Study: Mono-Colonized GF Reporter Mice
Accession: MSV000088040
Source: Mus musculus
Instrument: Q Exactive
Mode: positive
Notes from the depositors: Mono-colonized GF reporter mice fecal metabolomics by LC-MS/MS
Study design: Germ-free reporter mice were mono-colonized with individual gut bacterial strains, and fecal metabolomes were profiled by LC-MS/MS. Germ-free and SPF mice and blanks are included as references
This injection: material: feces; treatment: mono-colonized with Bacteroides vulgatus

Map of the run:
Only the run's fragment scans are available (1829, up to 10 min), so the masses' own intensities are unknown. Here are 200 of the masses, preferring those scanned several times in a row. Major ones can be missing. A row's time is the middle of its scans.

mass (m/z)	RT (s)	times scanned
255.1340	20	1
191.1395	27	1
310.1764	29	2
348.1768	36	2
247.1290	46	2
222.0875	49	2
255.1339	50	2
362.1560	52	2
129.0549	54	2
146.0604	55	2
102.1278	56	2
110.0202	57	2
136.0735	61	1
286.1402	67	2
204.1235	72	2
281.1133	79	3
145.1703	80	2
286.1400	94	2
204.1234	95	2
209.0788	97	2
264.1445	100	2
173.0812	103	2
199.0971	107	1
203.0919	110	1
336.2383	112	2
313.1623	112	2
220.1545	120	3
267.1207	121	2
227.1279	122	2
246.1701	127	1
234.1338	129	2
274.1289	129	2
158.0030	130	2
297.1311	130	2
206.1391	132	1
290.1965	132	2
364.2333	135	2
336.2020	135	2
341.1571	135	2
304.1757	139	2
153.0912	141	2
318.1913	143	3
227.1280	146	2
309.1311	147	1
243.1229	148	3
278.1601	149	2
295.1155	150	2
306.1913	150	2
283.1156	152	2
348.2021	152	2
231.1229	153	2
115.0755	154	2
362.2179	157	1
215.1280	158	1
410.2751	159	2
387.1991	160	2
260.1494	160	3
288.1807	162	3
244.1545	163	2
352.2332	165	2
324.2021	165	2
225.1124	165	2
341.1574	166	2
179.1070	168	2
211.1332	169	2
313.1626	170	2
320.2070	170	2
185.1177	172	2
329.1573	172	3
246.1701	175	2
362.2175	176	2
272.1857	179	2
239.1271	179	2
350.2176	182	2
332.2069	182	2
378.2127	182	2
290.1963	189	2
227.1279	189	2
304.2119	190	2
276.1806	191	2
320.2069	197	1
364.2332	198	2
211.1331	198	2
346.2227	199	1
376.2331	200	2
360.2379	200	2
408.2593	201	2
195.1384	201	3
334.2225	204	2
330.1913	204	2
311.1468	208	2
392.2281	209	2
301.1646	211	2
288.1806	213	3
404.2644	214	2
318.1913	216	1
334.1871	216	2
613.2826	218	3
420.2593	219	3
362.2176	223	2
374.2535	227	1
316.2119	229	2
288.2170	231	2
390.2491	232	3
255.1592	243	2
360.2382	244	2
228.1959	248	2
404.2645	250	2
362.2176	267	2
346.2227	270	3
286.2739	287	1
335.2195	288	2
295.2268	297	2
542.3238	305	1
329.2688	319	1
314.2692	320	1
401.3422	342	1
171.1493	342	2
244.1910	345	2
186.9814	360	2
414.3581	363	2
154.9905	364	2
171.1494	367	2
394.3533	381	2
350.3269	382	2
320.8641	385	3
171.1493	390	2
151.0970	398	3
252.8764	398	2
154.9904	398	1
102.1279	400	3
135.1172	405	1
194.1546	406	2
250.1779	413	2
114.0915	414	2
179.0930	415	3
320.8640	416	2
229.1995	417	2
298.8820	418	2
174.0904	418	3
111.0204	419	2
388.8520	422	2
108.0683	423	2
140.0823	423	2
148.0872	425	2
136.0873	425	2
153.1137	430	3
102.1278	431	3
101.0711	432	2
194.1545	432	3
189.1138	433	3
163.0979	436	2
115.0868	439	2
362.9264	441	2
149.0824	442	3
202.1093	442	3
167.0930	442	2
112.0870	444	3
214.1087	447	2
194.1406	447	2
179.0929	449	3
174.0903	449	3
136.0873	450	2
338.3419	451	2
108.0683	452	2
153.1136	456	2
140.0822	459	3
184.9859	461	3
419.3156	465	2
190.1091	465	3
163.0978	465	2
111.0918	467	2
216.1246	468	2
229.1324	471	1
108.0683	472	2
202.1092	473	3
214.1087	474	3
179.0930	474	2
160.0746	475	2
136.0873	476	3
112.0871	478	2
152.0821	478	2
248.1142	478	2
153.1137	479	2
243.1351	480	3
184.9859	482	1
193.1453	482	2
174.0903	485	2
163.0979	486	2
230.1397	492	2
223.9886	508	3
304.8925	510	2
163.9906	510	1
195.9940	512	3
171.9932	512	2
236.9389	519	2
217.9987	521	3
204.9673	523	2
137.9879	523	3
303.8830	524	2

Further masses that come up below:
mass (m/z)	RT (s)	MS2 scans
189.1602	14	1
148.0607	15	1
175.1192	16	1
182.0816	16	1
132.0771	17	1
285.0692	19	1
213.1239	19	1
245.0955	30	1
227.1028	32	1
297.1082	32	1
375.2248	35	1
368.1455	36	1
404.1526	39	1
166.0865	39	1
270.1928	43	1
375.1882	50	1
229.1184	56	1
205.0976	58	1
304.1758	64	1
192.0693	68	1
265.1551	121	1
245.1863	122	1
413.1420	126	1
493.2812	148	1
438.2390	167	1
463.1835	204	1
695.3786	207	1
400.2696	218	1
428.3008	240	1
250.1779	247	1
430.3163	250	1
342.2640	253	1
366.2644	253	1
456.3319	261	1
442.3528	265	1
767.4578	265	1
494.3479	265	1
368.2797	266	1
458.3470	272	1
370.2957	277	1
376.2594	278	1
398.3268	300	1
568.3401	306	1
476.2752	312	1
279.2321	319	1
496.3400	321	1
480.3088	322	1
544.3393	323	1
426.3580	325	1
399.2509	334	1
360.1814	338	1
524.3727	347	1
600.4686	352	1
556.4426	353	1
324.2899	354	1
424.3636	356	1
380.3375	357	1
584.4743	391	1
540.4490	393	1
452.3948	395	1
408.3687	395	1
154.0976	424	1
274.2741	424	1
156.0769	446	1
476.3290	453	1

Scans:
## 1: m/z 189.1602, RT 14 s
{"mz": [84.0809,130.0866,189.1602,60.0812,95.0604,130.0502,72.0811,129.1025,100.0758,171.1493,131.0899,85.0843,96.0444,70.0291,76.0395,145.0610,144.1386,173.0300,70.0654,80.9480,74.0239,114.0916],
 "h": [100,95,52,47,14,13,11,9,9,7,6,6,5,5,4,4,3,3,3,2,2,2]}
C9H20N2O2, [M+H]+: Nepsilon,nepsilon,nepsilon-trimethyllysine or an isomer (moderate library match). C[N+](C)(C)CCCCC(N)C(=O)[O-].
Assigned peaks: 189.1602 = precursor; 144.1386 = C8H18NO+ loss of CH3NO; 130.0866 = C6H12NO2+ loss of C3H9N; 84.0809 = C5H10N+; 60.0812 = C3H10N+

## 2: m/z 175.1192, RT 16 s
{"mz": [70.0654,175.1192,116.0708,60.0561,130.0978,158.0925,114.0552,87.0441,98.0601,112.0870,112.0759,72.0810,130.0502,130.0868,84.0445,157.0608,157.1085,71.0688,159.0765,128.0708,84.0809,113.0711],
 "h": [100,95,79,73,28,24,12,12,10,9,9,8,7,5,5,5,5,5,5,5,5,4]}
Tentative: Arginine (C6H14N4O2, [M+H]+), N=C(N)NCCCC(N)C(=O)O, or a close isomer.
Assigned peaks: 175.1192 = precursor; 158.0925 = C6H12N3O2+ loss of NH3; 157.1085 = C6H13N4O+ loss of H2O; 130.0978 = C5H12N3O+ loss of CH3NO; 116.0708 = C5H10NO2+ loss of CH5N3; 113.0711 = C5H9N2O+ loss of CH6N2O; 112.0870 = C5H10N3+ loss of CH5NO2; 98.0601 = C5H8NO+ loss of CH7N3O; 72.0810 = C4H10N+; 70.0654 = C4H8N+

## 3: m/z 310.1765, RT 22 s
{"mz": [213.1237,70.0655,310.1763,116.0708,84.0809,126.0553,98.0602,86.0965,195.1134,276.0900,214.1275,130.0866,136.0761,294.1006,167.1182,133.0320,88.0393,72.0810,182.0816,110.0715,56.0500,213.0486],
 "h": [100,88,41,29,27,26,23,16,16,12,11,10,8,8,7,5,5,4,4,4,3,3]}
Likely Pro-Pro-Pro, O=C(O)C1CCCN1C(=O)C1CCCN1C(=O)C1CCCN1 or a close isomer (C15H23N3O4, [M+H]+). Estimated probability 0.75. Likely class: Polypeptides.
Assigned peaks: 310.1763 = precursor; 213.1237 = C10H17N2O3+ loss of C5H7NO; 195.1134 = C10H15N2O2+; 167.1182 = C9H15N2O+; 136.0761 = C8H10NO+; 130.0866 = C6H12NO2+; 126.0553 = C6H8NO2+; 116.0708 = C5H10NO2+; 98.0602 = C5H8NO+; 88.0393 = C3H6NO2+; 86.0965 = C5H12N+; 84.0809 = C5H10N+; 70.0655 = C4H8N+

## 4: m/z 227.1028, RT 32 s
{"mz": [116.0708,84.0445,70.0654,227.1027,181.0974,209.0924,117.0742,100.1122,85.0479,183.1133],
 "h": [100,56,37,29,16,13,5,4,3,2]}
PyroGlu-Pro, C10H14N2O4, [M+H]+, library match (level 2). SMILES O=C1CCC(C(=O)N2CCCC2C(=O)O)N1.
Assigned peaks: 227.1027 = precursor; 209.0924 = C10H13N2O3+ loss of H2O; 183.1133 = C9H15N2O2+ loss of CO2; 181.0974 = C9H13N2O2+ loss of CH2O2; 116.0708 = C5H10NO2+; 84.0445 = C4H6NO+; 70.0654 = C4H8N+ pyrrolinium (proline/pyrrolidine immonium)

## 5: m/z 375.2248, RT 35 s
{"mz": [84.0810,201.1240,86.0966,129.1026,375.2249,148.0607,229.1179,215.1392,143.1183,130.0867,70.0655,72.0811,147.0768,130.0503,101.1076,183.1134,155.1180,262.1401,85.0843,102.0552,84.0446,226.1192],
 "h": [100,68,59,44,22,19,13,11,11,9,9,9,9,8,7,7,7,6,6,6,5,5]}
Tentatively Lys-Ile-Asp, CCC(C)C(NC(=O)C(N)CCCCN)C(=O)NC(CC(=O)O)C(=O)O or a related isomer (C16H30N4O6, [M+H]+). Estimated probability 0.52.
Assigned peaks: 375.2249 = precursor; 262.1401 = C10H20N3O5+; 229.1179 = C10H17N2O4+; 226.1192 = C10H16N3O3+; 215.1392 = C10H19N2O3+; 201.1240 = C9H17N2O3+; 183.1134 = C9H15N2O2+; 155.1180 = C8H15N2O+; 148.0607 = C5H10NO4+; 147.0768 = C5H11N2O3+; 143.1183 = C7H15N2O+; 130.0867 = C6H12NO2+; 130.0503 = C5H8NO3+; 129.1026 = C6H13N2O+; 102.0552 = C4H8NO2+; 101.1076 = C5H13N2+; 86.0966 = C5H12N+; 84.0810 = C5H10N+; 84.0446 = C4H6NO+; 72.0811 = C4H10N+; 70.0655 = C4H8N+

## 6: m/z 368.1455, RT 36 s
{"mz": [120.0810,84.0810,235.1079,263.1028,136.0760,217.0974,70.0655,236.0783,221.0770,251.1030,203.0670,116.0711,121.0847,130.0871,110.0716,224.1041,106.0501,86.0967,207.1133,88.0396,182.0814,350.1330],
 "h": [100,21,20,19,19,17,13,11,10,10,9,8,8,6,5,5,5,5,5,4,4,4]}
Likely Phe-Asp-Ser, NC(Cc1ccccc1)C(=O)NC(CC(=O)O)C(=O)NC(CO)C(=O)O or a close isomer (C16H21N3O7, [M+H]+). Estimated probability 0.73. Likely class: Polypeptides.
Assigned peaks: 263.1028 = C13H15N2O4+; 251.1030 = C12H15N2O4+; 235.1079 = C12H15N2O3+; 224.1041 = C10H14N3O3+; 221.0770 = C7H13N2O6+; 217.0974 = C12H13N2O2+; 207.1133 = C11H15N2O2+; 203.0670 = C7H11N2O5+; 182.0814 = C9H12NO3+; 136.0760 = C8H10NO+; 130.0871 = C6H12NO2+; 120.0810 = C8H10N+; 116.0711 = C5H10NO2+; 110.0716 = C5H8N3+; 106.0501 = C3H8NO3+; 88.0396 = C3H6NO2+; 86.0967 = C5H12N+; 84.0810 = C5H10N+; 70.0655 = C4H8N+

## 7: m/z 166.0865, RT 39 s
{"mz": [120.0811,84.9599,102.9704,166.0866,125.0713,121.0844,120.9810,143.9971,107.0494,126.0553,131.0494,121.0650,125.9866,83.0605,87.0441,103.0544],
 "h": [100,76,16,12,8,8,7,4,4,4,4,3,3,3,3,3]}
Likely Phenylalanine, NC(Cc1ccccc1)C(=O)O (C9H11NO2, [M+H]+). Estimated probability 0.87.
Possible structures for C9H11NO2 [M+H]+ (probability): 87% Phenylalanine, NC(Cc1ccccc1)C(=O)O; 13% something else
Assigned peaks: 166.0866 = precursor; 126.0553 = C6H8NO2+ loss of C3H4; 120.0811 = C8H10N+ phenylalanine immonium; 107.0494 = C7H7O+ loss of C2H5NO

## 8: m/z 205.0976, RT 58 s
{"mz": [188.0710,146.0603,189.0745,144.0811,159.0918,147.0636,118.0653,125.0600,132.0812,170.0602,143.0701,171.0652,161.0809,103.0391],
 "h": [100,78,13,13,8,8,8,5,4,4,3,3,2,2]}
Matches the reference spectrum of Tryptophan. Formula C11H12N2O2, ion [M+H]+, structure NC(Cc1c[nH]c2ccccc12)C(=O)O. Alternative with the same formula: O=C(O)CNCc1c[nH]c2ccccc12.
Assigned peaks: 188.0710 = C11H10NO2+ loss of NH3; 170.0602 = C11H8NO+ loss of H2O + NH3; 159.0918 = C10H11N2+ loss of CH2O2; 146.0603 = C9H8NO+ loss of C2H5NO; 144.0811 = C10H10N+ loss of CH3NO2; 132.0812 = C9H10N+ loss of C2H3NO2; 118.0653 = C8H8N+ loss of C3H5NO2

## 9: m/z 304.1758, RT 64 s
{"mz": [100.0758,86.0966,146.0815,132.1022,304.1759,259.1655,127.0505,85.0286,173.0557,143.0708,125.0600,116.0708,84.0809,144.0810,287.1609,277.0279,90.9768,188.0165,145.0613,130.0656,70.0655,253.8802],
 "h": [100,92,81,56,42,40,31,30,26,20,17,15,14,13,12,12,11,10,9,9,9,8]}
A weak lead: CAR 7:1;O2, C14H25NO6, [M+H]+. A better scan would help confirm this. Estimated probability 0.69.
Assigned peaks: 304.1759 = precursor; 146.0815 = C6H12NO3+; 144.0810 = C10H10N+; 143.0708 = C7H11O3+; 132.1022 = C6H14NO2+; 130.0656 = C9H8N+; 125.0600 = C7H9O2+; 116.0708 = C5H10NO2+; 100.0758 = C5H10NO+; 86.0966 = C5H12N+; 85.0286 = C4H5O2+; 84.0809 = C5H10N+; 70.0655 = C4H8N+

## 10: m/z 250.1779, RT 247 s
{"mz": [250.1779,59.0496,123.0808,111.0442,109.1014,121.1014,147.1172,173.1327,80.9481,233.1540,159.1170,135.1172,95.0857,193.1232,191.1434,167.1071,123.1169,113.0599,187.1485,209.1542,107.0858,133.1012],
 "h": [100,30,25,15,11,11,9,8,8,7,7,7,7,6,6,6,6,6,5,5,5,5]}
Tentatively 13-aminotridec-8-enoic acid, NCCCCC=CCCCCCCC(=O)O or a related isomer (C13H25NO2, [M+Na]+). Another ion of the same compound would help confirm this. Estimated probability 0.61.
Assigned peaks: 250.1779 = precursor; 209.1542 = C13H21O2+; 191.1434 = C13H19O+; 173.1327 = C13H17+; 167.1071 = C10H15O2+; 159.1170 = C12H15+; 147.1172 = C11H15+; 135.1172 = C10H15+; 133.1012 = C10H13+; 123.1169 = C9H15+; 121.1014 = C9H13+; 113.0599 = C6H9O2+; 111.0442 = C6H7O2+; 109.1014 = C8H13+; 107.0858 = C8H11+; 95.0857 = C7H11+; 59.0496 = C3H7O+

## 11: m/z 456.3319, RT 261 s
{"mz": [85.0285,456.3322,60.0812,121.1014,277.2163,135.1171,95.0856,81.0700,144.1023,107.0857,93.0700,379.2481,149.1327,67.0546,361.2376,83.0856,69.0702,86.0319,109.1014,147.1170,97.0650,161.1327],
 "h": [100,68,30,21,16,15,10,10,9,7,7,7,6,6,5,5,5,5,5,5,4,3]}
Lipid: CAR 18:2;O2 (C25H45NO6, [M+H]+).
Assigned peaks: 456.3322 = precursor; 379.2481 = C22H35O5+; 361.2376 = C22H33O4+; 277.2163 = C18H29O2+; 149.1327 = C11H17+; 147.1170 = C11H15+; 144.1023 = C7H14NO2+; 135.1171 = C10H15+; 121.1014 = C9H13+; 109.1014 = C8H13+; 107.0857 = C8H11+; 95.0856 = C7H11+; 93.0700 = C7H9+; 85.0285 = C4H5O2+; 83.0856 = C6H11+; 81.0700 = C6H9+; 69.0702 = C5H9+; 67.0546 = C5H7+; 60.0812 = C3H10N+

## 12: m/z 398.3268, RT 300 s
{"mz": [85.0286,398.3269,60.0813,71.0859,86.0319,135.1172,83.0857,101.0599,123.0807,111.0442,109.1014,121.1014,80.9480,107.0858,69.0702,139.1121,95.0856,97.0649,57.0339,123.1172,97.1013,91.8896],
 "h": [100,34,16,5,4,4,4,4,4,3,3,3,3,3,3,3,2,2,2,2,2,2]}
[M+H]+ of CAR 16:1, C23H43NO4 (rule-based lipid annotation). Double-bond position and branching are not determined.
Assigned peaks: 398.3269 = precursor; 135.1172 = C10H15+; 85.0286 = C4H5O2+; 71.0859 = C5H11+; 60.0813 = C3H10N+

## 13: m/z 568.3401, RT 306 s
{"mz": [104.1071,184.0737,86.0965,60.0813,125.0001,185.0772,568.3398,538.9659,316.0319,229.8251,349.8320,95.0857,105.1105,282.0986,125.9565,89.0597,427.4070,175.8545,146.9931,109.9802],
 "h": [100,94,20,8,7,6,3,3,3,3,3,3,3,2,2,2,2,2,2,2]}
Level 3: LPC 22:6 | C30H50NO7P | [M+H]+.
Assigned peaks: 568.3398 = precursor; 184.0737 = C5H15NO4P+; 125.0001 = C2H6O4P+; 104.1071 = C5H14NO+; 86.0965 = C5H12N+; 60.0813 = C3H10N+

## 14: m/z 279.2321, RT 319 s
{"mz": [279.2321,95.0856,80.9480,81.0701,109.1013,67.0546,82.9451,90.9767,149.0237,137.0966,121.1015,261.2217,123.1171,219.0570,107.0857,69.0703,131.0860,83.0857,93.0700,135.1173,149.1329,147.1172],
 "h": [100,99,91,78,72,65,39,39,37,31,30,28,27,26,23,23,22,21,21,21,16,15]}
A weak lead: FA 18:2;O, C18H32O3, [M+H-H2O]+. Estimated probability 0.55.
Assigned peaks: 279.2321 = precursor; 261.2217 = C18H29O+ loss of H2O; 149.1329 = C11H17+; 147.1172 = C11H15+; 137.0966 = C9H13O+; 135.1173 = C10H15+; 131.0860 = C10H11+; 123.1171 = C9H15+; 121.1015 = C9H13+; 109.1013 = C8H13+; 107.0857 = C8H11+; 95.0856 = C7H11+; 93.0700 = C7H9+; 83.0857 = C6H11+; 81.0701 = C6H9+; 69.0703 = C5H9+; 67.0546 = C5H7+

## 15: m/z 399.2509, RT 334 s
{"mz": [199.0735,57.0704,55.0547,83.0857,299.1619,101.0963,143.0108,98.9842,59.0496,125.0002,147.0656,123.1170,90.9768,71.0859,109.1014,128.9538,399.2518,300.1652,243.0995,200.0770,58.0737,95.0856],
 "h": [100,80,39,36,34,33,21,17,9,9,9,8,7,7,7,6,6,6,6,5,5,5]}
Best structure, with high confidence: Tri(butoxyethyl)phosphate, CCCCOCCOP(=O)(OCCOCCCC)OCCOCCCC (C18H39O7P, [M+H]+). Estimated probability 0.94.
Possible structures for C18H39O7P [M+H]+ (probability): 94% Tri(butoxyethyl)phosphate, CCCCOCCOP(=O)(OCCOCCCC)OCCOCCCC; 6% something else
Assigned peaks: 399.2518 = precursor; 299.1619 = C12H28O6P+; 243.0995 = C8H20O6P+; 199.0735 = C6H16O5P+; 147.0656 = C6H11O4+; 143.0108 = C2H8O5P+; 125.0002 = C2H6O4P+; 123.1170 = C9H15+; 109.1014 = C8H13+; 101.0963 = C6H13O+; 98.9842 = H4O4P+; 95.0856 = C7H11+; 83.0857 = C6H11+; 71.0859 = C5H11+; 59.0496 = C3H7O+; 57.0704 = C4H9+; 55.0547 = C4H7+

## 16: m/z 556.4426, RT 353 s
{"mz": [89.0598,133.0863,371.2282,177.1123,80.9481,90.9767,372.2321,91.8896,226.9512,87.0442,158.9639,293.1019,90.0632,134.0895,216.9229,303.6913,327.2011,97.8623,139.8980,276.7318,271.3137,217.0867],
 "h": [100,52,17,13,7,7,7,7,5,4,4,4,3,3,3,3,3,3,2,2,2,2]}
Likely Octaethylene glycol monododecyl ether, CCCCCCCCCCCCOCCOCCOCCOCCOCCOCCOCCOCCO or a close isomer (C28H58O9, [M+NH4]+). Estimated probability 0.72.
Assigned peaks: 371.2282 = C16H35O9+; 177.1123 = C8H17O4+; 133.0863 = C6H13O3+; 89.0598 = C4H9O2+; 87.0442 = C4H7O2+

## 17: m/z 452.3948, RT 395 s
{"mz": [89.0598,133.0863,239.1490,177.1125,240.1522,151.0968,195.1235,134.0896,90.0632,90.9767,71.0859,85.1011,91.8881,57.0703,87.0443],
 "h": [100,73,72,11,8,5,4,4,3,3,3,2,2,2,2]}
Likely CCCCCCCCCCCCCCOCCOCCOCCOCCOCCO or a close isomer (C24H50O6, [M+NH4]+). Estimated probability 0.74.
Assigned peaks: 239.1490 = C10H23O6+; 195.1235 = C8H19O5+; 151.0968 = C6H15O4+

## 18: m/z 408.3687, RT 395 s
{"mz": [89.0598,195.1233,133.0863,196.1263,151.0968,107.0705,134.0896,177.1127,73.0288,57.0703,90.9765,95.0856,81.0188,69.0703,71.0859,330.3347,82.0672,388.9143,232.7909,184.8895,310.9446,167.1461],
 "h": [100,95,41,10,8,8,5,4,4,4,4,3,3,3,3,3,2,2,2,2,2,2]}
Tentatively 2-[2-[2-(2-tetradecoxyethoxy)ethoxy]ethoxy]ethanol, CCCCCCCCCCCCCCOCCOCCOCCOCCO or a related isomer (C22H46O5, [M+NH4]+). Estimated probability 0.63.
Assigned peaks: 195.1233 = C8H19O5+; 151.0968 = C6H15O4+; 107.0705 = C4H11O3+; 73.0288 = C3H5O2+; 57.0703 = C4H9+

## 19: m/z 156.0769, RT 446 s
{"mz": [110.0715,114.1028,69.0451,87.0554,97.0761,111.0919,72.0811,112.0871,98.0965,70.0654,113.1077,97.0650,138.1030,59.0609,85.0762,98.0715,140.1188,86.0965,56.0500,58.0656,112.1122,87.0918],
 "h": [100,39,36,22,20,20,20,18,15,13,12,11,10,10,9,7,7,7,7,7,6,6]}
[M+H]+ of C6H9N3O2; best candidate, uncertain: histidine, NC(Cc1c[nH]cn1)C(=O)O. Estimated probability 0.62.
Possible structures for C6H9N3O2 [M+H]+ (probability): 62% histidine, NC(Cc1c[nH]cn1)C(=O)O; 38% something else
Assigned peaks: 112.0871 = C5H10N3+ loss of CO2; 110.0715 = C5H8N3+ loss of CH2O2; 98.0715 = C4H8N3+ loss of C2H2O2; 97.0761 = C5H9N2+ loss of CHNO2; 87.0554 = C3H7N2O+ loss of C3H3NO; 85.0762 = C4H9N2+ loss of C2HNO2; 72.0811 = C4H10N+ loss of C2N2O2; 70.0654 = C4H8N+ loss of C2H2N2O2; 69.0451 = C3H5N2+ loss of C3H5NO2; 59.0609 = C2H7N2+ loss of C4H3NO2; 58.0656 = C3H8N+ loss of C3H2N2O2; 56.0500 = C3H6N+

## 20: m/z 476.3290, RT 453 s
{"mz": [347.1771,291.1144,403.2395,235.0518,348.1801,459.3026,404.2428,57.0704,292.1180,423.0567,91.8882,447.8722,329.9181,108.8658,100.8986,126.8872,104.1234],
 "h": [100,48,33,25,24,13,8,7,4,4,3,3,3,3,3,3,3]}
[M+NH4]+ of C28H43O3P; best candidate, uncertain: bis(2,4-ditert-butylphenyl) hydrogen phosphite, CC(C)(C)c1ccc(OP(O)Oc2ccc(C(C)(C)C)cc2C(C)(C)C)c(C(C)(C)C)c1. Estimated probability 0.58.
Possible structures for C28H43O3P [M+NH4]+ (probability): 58% bis(2,4-ditert-butylphenyl) hydrogen phosphite, CC(C)(C)c1ccc(OP(O)Oc2ccc(C(C)(C)C)cc2C(C)(C)C)c(C(C)(C)C)c1; 42% something else
Assigned peaks: 459.3026 = C28H44O3P+ loss of NH3; 403.2395 = C24H36O3P+ loss of C4H11N; 347.1771 = C20H28O3P+; 291.1144 = C16H20O3P+; 235.0518 = C12H12O3P+; 57.0704 = C4H9+

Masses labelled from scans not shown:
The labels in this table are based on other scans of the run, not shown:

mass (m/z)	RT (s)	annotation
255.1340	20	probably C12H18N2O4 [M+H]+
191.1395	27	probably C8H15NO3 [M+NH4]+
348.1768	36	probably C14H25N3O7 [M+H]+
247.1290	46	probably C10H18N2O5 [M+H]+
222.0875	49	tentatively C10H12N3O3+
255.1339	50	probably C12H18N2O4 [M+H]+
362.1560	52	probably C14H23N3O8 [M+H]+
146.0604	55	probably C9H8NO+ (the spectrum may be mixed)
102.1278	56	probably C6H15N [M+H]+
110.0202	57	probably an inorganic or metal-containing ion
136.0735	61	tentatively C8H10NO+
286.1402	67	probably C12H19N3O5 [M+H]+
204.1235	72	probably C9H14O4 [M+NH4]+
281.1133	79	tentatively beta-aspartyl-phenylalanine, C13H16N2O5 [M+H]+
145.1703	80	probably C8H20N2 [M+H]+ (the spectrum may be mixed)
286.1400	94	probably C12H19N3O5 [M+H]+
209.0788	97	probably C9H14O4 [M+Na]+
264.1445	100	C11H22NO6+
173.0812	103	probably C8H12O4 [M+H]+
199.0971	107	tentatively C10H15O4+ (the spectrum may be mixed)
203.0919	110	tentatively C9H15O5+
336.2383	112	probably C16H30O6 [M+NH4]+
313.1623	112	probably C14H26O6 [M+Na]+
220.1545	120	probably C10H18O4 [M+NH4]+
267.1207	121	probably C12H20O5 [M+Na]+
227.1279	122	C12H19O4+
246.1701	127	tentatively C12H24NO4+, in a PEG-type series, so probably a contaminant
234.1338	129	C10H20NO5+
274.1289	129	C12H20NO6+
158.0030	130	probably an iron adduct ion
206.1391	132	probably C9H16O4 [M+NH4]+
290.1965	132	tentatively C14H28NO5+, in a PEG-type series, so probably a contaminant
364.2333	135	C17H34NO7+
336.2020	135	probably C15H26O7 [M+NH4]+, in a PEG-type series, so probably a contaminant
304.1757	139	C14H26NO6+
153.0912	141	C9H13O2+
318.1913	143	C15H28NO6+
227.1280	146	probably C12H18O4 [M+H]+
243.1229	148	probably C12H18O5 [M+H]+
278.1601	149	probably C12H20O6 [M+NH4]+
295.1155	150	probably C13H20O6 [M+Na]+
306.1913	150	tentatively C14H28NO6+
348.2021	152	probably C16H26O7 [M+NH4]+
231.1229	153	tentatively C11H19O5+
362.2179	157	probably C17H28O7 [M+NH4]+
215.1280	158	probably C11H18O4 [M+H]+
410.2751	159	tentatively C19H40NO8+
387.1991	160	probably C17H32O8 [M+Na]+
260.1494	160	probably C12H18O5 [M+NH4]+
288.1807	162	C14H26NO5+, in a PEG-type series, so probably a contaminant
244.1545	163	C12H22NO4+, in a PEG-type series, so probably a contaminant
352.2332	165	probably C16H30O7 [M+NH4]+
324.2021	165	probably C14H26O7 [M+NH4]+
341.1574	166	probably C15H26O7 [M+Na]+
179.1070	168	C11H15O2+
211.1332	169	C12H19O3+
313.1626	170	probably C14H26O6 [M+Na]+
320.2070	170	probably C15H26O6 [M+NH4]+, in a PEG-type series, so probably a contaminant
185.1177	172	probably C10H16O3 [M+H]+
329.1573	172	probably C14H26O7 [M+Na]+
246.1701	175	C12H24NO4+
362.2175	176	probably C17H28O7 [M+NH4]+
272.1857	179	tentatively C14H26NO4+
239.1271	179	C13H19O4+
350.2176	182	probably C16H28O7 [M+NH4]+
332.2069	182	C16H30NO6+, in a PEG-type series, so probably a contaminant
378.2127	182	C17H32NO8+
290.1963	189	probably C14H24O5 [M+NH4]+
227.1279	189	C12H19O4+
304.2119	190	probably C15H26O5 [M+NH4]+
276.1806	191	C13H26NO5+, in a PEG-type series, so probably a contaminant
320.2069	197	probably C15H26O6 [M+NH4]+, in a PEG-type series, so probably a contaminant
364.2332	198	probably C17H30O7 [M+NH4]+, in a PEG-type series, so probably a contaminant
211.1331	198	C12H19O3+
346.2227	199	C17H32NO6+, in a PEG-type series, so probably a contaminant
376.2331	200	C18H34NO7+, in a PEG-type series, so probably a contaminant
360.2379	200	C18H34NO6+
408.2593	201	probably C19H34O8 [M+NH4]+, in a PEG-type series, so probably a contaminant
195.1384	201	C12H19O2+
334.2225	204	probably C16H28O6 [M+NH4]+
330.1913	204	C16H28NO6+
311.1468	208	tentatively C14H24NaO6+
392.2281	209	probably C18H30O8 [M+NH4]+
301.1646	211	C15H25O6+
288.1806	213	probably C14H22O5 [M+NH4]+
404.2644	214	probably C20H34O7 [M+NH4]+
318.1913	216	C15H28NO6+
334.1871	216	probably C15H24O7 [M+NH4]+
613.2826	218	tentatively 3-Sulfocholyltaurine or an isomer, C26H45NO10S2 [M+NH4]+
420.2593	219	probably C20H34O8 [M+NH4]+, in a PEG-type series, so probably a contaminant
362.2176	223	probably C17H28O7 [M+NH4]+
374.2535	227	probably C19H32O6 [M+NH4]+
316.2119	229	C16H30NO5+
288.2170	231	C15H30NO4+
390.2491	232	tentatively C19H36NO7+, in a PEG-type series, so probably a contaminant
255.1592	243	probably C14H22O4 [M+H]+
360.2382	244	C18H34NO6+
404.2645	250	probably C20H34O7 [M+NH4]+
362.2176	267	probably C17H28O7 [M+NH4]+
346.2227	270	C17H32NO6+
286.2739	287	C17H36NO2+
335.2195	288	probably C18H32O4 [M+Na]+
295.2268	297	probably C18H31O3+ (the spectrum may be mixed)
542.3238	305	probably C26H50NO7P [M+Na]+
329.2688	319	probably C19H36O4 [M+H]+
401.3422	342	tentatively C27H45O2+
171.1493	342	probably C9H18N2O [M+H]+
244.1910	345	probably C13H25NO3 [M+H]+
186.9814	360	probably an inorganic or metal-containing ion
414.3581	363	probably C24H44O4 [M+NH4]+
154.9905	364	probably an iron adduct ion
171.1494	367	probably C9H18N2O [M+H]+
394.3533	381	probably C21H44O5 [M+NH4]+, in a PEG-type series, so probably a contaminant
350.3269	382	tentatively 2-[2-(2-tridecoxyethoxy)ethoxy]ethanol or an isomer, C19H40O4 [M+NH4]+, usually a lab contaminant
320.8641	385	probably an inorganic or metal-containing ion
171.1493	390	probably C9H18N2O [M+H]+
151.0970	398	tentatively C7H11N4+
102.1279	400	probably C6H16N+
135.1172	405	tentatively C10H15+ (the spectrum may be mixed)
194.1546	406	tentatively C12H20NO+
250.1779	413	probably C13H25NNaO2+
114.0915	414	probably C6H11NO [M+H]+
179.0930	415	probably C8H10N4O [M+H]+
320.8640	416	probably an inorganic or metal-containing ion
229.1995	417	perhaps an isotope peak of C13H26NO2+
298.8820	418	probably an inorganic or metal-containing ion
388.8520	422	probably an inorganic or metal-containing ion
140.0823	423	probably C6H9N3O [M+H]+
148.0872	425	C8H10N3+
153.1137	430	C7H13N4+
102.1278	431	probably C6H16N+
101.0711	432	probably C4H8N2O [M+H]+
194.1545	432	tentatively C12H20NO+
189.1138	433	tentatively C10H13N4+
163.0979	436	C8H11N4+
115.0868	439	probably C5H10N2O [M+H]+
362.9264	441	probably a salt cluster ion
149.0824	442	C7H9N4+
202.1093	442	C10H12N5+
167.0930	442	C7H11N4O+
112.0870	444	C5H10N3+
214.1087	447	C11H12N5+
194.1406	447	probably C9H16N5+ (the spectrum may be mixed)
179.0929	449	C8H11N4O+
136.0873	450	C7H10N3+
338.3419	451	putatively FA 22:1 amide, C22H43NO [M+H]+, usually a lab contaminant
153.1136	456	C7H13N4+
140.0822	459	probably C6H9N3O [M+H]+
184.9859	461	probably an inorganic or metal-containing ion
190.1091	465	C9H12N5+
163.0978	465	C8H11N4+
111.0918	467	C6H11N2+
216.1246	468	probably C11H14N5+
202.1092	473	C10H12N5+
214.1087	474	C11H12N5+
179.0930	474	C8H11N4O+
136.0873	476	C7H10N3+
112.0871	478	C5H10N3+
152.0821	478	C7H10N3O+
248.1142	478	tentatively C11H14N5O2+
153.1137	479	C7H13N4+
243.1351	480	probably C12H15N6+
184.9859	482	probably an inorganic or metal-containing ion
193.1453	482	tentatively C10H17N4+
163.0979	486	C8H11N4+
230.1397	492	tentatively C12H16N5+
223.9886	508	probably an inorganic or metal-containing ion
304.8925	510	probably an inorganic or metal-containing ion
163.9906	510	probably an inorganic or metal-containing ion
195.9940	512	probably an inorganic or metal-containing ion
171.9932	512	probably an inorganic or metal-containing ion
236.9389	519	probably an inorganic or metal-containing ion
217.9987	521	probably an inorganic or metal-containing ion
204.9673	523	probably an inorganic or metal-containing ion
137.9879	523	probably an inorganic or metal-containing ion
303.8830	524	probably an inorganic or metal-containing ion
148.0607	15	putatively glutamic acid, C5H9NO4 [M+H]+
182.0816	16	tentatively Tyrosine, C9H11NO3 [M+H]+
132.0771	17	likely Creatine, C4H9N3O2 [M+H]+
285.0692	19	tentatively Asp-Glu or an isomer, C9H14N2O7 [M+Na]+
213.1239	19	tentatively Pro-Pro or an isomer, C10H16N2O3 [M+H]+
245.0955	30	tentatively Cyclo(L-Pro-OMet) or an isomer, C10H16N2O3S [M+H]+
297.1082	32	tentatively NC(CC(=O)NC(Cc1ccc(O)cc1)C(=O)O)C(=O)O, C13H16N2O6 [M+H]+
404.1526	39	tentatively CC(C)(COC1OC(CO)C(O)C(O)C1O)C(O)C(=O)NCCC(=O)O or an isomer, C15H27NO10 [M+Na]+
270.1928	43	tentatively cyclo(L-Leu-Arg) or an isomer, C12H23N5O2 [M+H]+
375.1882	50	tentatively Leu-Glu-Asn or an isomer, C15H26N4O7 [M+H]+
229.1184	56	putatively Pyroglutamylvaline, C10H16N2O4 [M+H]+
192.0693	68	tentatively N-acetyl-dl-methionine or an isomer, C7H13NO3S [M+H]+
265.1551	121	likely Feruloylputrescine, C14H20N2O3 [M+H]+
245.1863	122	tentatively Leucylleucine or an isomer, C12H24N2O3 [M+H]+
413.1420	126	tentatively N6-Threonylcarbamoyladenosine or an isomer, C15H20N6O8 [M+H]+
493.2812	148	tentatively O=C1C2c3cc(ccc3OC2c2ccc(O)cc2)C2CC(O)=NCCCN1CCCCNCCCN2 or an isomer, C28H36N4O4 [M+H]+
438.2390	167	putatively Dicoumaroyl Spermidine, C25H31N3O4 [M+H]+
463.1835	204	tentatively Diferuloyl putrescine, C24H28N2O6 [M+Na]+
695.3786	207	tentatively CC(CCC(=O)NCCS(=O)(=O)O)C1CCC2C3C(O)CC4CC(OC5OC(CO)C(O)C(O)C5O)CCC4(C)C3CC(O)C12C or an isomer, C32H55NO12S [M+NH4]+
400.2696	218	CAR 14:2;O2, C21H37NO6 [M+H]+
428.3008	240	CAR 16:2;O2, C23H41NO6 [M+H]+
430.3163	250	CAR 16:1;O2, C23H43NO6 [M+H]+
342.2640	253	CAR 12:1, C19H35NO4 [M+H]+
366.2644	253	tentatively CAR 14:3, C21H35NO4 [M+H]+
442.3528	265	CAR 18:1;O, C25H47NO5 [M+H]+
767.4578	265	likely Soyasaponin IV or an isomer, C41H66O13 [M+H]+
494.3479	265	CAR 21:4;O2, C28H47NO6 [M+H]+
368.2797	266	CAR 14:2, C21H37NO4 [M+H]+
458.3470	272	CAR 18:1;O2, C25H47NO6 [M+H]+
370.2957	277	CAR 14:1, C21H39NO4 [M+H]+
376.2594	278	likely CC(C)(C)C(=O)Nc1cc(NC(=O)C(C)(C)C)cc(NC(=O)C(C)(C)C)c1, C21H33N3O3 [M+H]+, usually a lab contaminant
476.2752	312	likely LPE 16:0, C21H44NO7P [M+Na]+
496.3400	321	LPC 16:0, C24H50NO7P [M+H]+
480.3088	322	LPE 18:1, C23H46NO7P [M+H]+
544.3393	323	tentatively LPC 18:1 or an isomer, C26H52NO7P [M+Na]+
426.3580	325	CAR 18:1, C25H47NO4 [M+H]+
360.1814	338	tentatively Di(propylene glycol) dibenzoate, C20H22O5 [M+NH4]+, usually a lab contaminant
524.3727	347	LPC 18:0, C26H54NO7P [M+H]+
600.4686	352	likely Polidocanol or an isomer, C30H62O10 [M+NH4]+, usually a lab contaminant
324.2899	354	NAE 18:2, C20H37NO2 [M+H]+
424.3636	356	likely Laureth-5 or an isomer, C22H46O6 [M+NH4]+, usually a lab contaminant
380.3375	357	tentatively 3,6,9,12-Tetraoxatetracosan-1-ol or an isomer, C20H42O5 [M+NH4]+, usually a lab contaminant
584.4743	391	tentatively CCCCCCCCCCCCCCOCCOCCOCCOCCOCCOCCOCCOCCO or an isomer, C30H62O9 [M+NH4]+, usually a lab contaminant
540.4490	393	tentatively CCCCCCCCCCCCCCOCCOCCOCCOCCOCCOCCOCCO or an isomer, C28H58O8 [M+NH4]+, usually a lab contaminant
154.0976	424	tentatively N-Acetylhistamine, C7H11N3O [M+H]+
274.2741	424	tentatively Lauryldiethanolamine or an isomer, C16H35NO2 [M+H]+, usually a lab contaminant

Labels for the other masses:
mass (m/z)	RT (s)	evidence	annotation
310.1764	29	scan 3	likely Pro-Pro-Pro or an isomer, C15H23N3O4 [M+H]+
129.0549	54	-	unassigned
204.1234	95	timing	probably [M+NH4]+ of the molecule that gives 209.0788 (C9H14O4)
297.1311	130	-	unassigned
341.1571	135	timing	probably [M+Na]+ of the molecule that gives 336.2020 (C15H26O7), in a PEG-type series, so probably a contaminant
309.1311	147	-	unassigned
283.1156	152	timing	probably [M+Na]+ of the molecule that gives 278.1601 (C12H20O6)
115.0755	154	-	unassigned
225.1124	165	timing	probably [M+H-H2O]+ of the molecule that gives 260.1494 (C12H18O5)
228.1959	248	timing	probably [M+H]+ of the molecule that gives 250.1779 (tentatively 13-aminotridec-8-enoic acid or an isomer)
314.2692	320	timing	probably [M+NH4]+ of the molecule that gives 279.2321 (tentatively FA 18:2;O)
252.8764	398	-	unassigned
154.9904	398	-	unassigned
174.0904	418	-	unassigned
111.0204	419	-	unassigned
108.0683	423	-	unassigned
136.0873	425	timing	probably [M+H-H2O]+ of the molecule that gives 154.0976 (tentatively N-Acetylhistamine)
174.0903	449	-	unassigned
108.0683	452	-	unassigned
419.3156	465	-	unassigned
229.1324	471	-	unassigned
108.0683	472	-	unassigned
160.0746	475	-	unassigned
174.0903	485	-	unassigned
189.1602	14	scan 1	tentatively Nepsilon,nepsilon,nepsilon-trimethyllysine or an isomer, C9H20N2O2 [M+H]+
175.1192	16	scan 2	tentatively Arginine or an isomer, C6H14N4O2 [M+H]+
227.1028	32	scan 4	putatively PyroGlu-Pro, C10H14N2O4 [M+H]+
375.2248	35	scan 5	tentatively Lys-Ile-Asp or an isomer, C16H30N4O6 [M+H]+
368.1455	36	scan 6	likely Phe-Asp-Ser or an isomer, C16H21N3O7 [M+H]+
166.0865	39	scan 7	likely Phenylalanine, C9H11NO2 [M+H]+
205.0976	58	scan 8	putatively Tryptophan or an isomer, C11H12N2O2 [M+H]+
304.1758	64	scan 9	tentatively CAR 7:1;O2, C14H25NO6 [M+H]+
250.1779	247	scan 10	tentatively 13-aminotridec-8-enoic acid or an isomer, C13H25NO2 [M+Na]+
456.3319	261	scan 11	CAR 18:2;O2, C25H45NO6 [M+H]+
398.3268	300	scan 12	CAR 16:1, C23H43NO4 [M+H]+
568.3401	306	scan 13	LPC 22:6, C30H50NO7P [M+H]+
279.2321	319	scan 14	tentatively FA 18:2;O, C18H32O3 [M+H-H2O]+
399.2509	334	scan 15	Tri(butoxyethyl)phosphate, C18H39O7P [M+H]+, usually a lab contaminant
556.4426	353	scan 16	likely Octaethylene glycol monododecyl ether or an isomer, C28H58O9 [M+NH4]+, usually a lab contaminant
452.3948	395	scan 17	likely CCCCCCCCCCCCCCOCCOCCOCCOCCOCCO or an isomer, C24H50O6 [M+NH4]+, usually a lab contaminant
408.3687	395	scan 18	tentatively 2-[2-[2-(2-tetradecoxyethoxy)ethoxy]ethoxy]ethanol or an isomer, C22H46O5 [M+NH4]+, usually a lab contaminant
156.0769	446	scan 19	tentatively histidine, C6H9N3O2 [M+H]+
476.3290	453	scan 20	tentatively bis(2,4-ditert-butylphenyl) hydrogen phosphite, C28H43O3P [M+NH4]+, usually a lab contaminant

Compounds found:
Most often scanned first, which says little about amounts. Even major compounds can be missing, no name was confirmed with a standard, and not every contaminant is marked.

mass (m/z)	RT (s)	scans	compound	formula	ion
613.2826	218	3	tentatively 3-Sulfocholyltaurine or an isomer	C26H45NO10S2	[M+NH4]+
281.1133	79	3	tentatively beta-aspartyl-phenylalanine	C13H16N2O5	[M+H]+
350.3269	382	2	tentatively 2-[2-(2-tridecoxyethoxy)ethoxy]ethanol or an isomer, usually a lab contaminant	C19H40O4	[M+NH4]+
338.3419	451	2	putatively FA 22:1 amide, usually a lab contaminant	C22H43NO	[M+H]+
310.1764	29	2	likely Pro-Pro-Pro or an isomer	C15H23N3O4	[M+H]+
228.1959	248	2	tentatively 13-aminotridec-8-enoic acid or an isomer	C13H25NO2	probably [M+H]+
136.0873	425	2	tentatively N-Acetylhistamine	C7H11N3O	probably [M+H-H2O]+
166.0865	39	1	likely Phenylalanine	C9H11NO2	[M+H]+
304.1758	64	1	tentatively CAR 7:1;O2	C14H25NO6	[M+H]+
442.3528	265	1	CAR 18:1;O	C25H47NO5	[M+H]+
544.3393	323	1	tentatively LPC 18:1 or an isomer	C26H52NO7P	[M+Na]+
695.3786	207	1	tentatively CC(CCC(=O)NCCS(=O)(=O)O)C1CCC2C3C(O)CC4CC(OC5OC(CO)C(O)C(O)C5O)CCC4(C)C3CC(O)C12C or an isomer	C32H55NO12S	[M+NH4]+
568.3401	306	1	LPC 22:6	C30H50NO7P	[M+H]+
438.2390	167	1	putatively Dicoumaroyl Spermidine	C25H31N3O4	[M+H]+
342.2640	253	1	CAR 12:1	C19H35NO4	[M+H]+
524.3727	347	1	LPC 18:0	C26H54NO7P	[M+H]+
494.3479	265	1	CAR 21:4;O2	C28H47NO6	[M+H]+
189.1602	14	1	tentatively Nepsilon,nepsilon,nepsilon-trimethyllysine or an isomer	C9H20N2O2	[M+H]+
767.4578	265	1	likely Soyasaponin IV or an isomer	C41H66O13	[M+H]+
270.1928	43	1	tentatively cyclo(L-Leu-Arg) or an isomer	C12H23N5O2	[M+H]+
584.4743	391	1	tentatively CCCCCCCCCCCCCCOCCOCCOCCOCCOCCOCCOCCOCCO or an isomer, usually a lab contaminant	C30H62O9	[M+NH4]+
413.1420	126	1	tentatively N6-Threonylcarbamoyladenosine or an isomer	C15H20N6O8	[M+H]+
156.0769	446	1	tentatively histidine	C6H9N3O2	[M+H]+
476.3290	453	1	tentatively bis(2,4-ditert-butylphenyl) hydrogen phosphite, usually a lab contaminant	C28H43O3P	[M+NH4]+
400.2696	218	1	CAR 14:2;O2	C21H37NO6	[M+H]+
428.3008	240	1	CAR 16:2;O2	C23H41NO6	[M+H]+
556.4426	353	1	likely Octaethylene glycol monododecyl ether or an isomer, usually a lab contaminant	C28H58O9	[M+NH4]+
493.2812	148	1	tentatively O=C1C2c3cc(ccc3OC2c2ccc(O)cc2)C2CC(O)=NCCCN1CCCCNCCCN2 or an isomer	C28H36N4O4	[M+H]+
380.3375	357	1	tentatively 3,6,9,12-Tetraoxatetracosan-1-ol or an isomer, usually a lab contaminant	C20H42O5	[M+NH4]+
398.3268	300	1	CAR 16:1	C23H43NO4	[M+H]+
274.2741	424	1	tentatively Lauryldiethanolamine or an isomer, usually a lab contaminant	C16H35NO2	[M+H]+
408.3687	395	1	tentatively 2-[2-[2-(2-tetradecoxyethoxy)ethoxy]ethoxy]ethanol or an isomer, usually a lab contaminant	C22H46O5	[M+NH4]+
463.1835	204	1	tentatively Diferuloyl putrescine	C24H28N2O6	[M+Na]+
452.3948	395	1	likely CCCCCCCCCCCCCCOCCOCCOCCOCCOCCO or an isomer, usually a lab contaminant	C24H50O6	[M+NH4]+
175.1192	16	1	tentatively Arginine or an isomer	C6H14N4O2	[M+H]+
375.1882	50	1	tentatively Leu-Glu-Asn or an isomer	C15H26N4O7	[M+H]+
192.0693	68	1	tentatively N-acetyl-dl-methionine or an isomer	C7H13NO3S	[M+H]+
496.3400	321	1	LPC 16:0	C24H50NO7P	[M+H]+
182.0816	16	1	tentatively Tyrosine	C9H11NO3	[M+H]+
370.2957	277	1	CAR 14:1	C21H39NO4	[M+H]+
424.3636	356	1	likely Laureth-5 or an isomer, usually a lab contaminant	C22H46O6	[M+NH4]+
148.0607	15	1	putatively glutamic acid	C5H9NO4	[M+H]+
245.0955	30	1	tentatively Cyclo(L-Pro-OMet) or an isomer	C10H16N2O3S	[M+H]+
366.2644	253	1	tentatively CAR 14:3	C21H35NO4	[M+H]+
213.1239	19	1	tentatively Pro-Pro or an isomer	C10H16N2O3	[M+H]+
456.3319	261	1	CAR 18:2;O2	C25H45NO6	[M+H]+
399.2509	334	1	Tri(butoxyethyl)phosphate, usually a lab contaminant	C18H39O7P	[M+H]+
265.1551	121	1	likely Feruloylputrescine	C14H20N2O3	[M+H]+
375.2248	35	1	tentatively Lys-Ile-Asp or an isomer	C16H30N4O6	[M+H]+
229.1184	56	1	putatively Pyroglutamylvaline	C10H16N2O4	[M+H]+
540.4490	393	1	tentatively CCCCCCCCCCCCCCOCCOCCOCCOCCOCCOCCOCCO or an isomer, usually a lab contaminant	C28H58O8	[M+NH4]+
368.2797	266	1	CAR 14:2	C21H37NO4	[M+H]+
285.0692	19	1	tentatively Asp-Glu or an isomer	C9H14N2O7	[M+Na]+
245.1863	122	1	tentatively Leucylleucine or an isomer	C12H24N2O3	[M+H]+
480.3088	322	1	LPE 18:1	C23H46NO7P	[M+H]+
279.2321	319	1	tentatively FA 18:2;O	C18H32O3	[M+H-H2O]+
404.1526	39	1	tentatively CC(C)(COC1OC(CO)C(O)C(O)C1O)C(O)C(=O)NCCC(=O)O or an isomer	C15H27NO10	[M+Na]+
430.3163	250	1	CAR 16:1;O2	C23H43NO6	[M+H]+
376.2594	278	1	likely CC(C)(C)C(=O)Nc1cc(NC(=O)C(C)(C)C)cc(NC(=O)C(C)(C)C)c1, usually a lab contaminant	C21H33N3O3	[M+H]+
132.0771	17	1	likely Creatine	C4H9N3O2	[M+H]+
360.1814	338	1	tentatively Di(propylene glycol) dibenzoate, usually a lab contaminant	C20H22O5	[M+NH4]+
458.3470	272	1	CAR 18:1;O2	C25H47NO6	[M+H]+
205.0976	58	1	putatively Tryptophan or an isomer	C11H12N2O2	[M+H]+
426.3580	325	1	CAR 18:1	C25H47NO4	[M+H]+
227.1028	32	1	putatively PyroGlu-Pro	C10H14N2O4	[M+H]+
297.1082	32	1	tentatively NC(CC(=O)NC(Cc1ccc(O)cc1)C(=O)O)C(=O)O	C13H16N2O6	[M+H]+
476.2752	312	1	likely LPE 16:0	C21H44NO7P	[M+Na]+
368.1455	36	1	likely Phe-Asp-Ser or an isomer	C16H21N3O7	[M+H]+
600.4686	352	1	likely Polidocanol or an isomer, usually a lab contaminant	C30H62O10	[M+NH4]+
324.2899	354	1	NAE 18:2	C20H37NO2	[M+H]+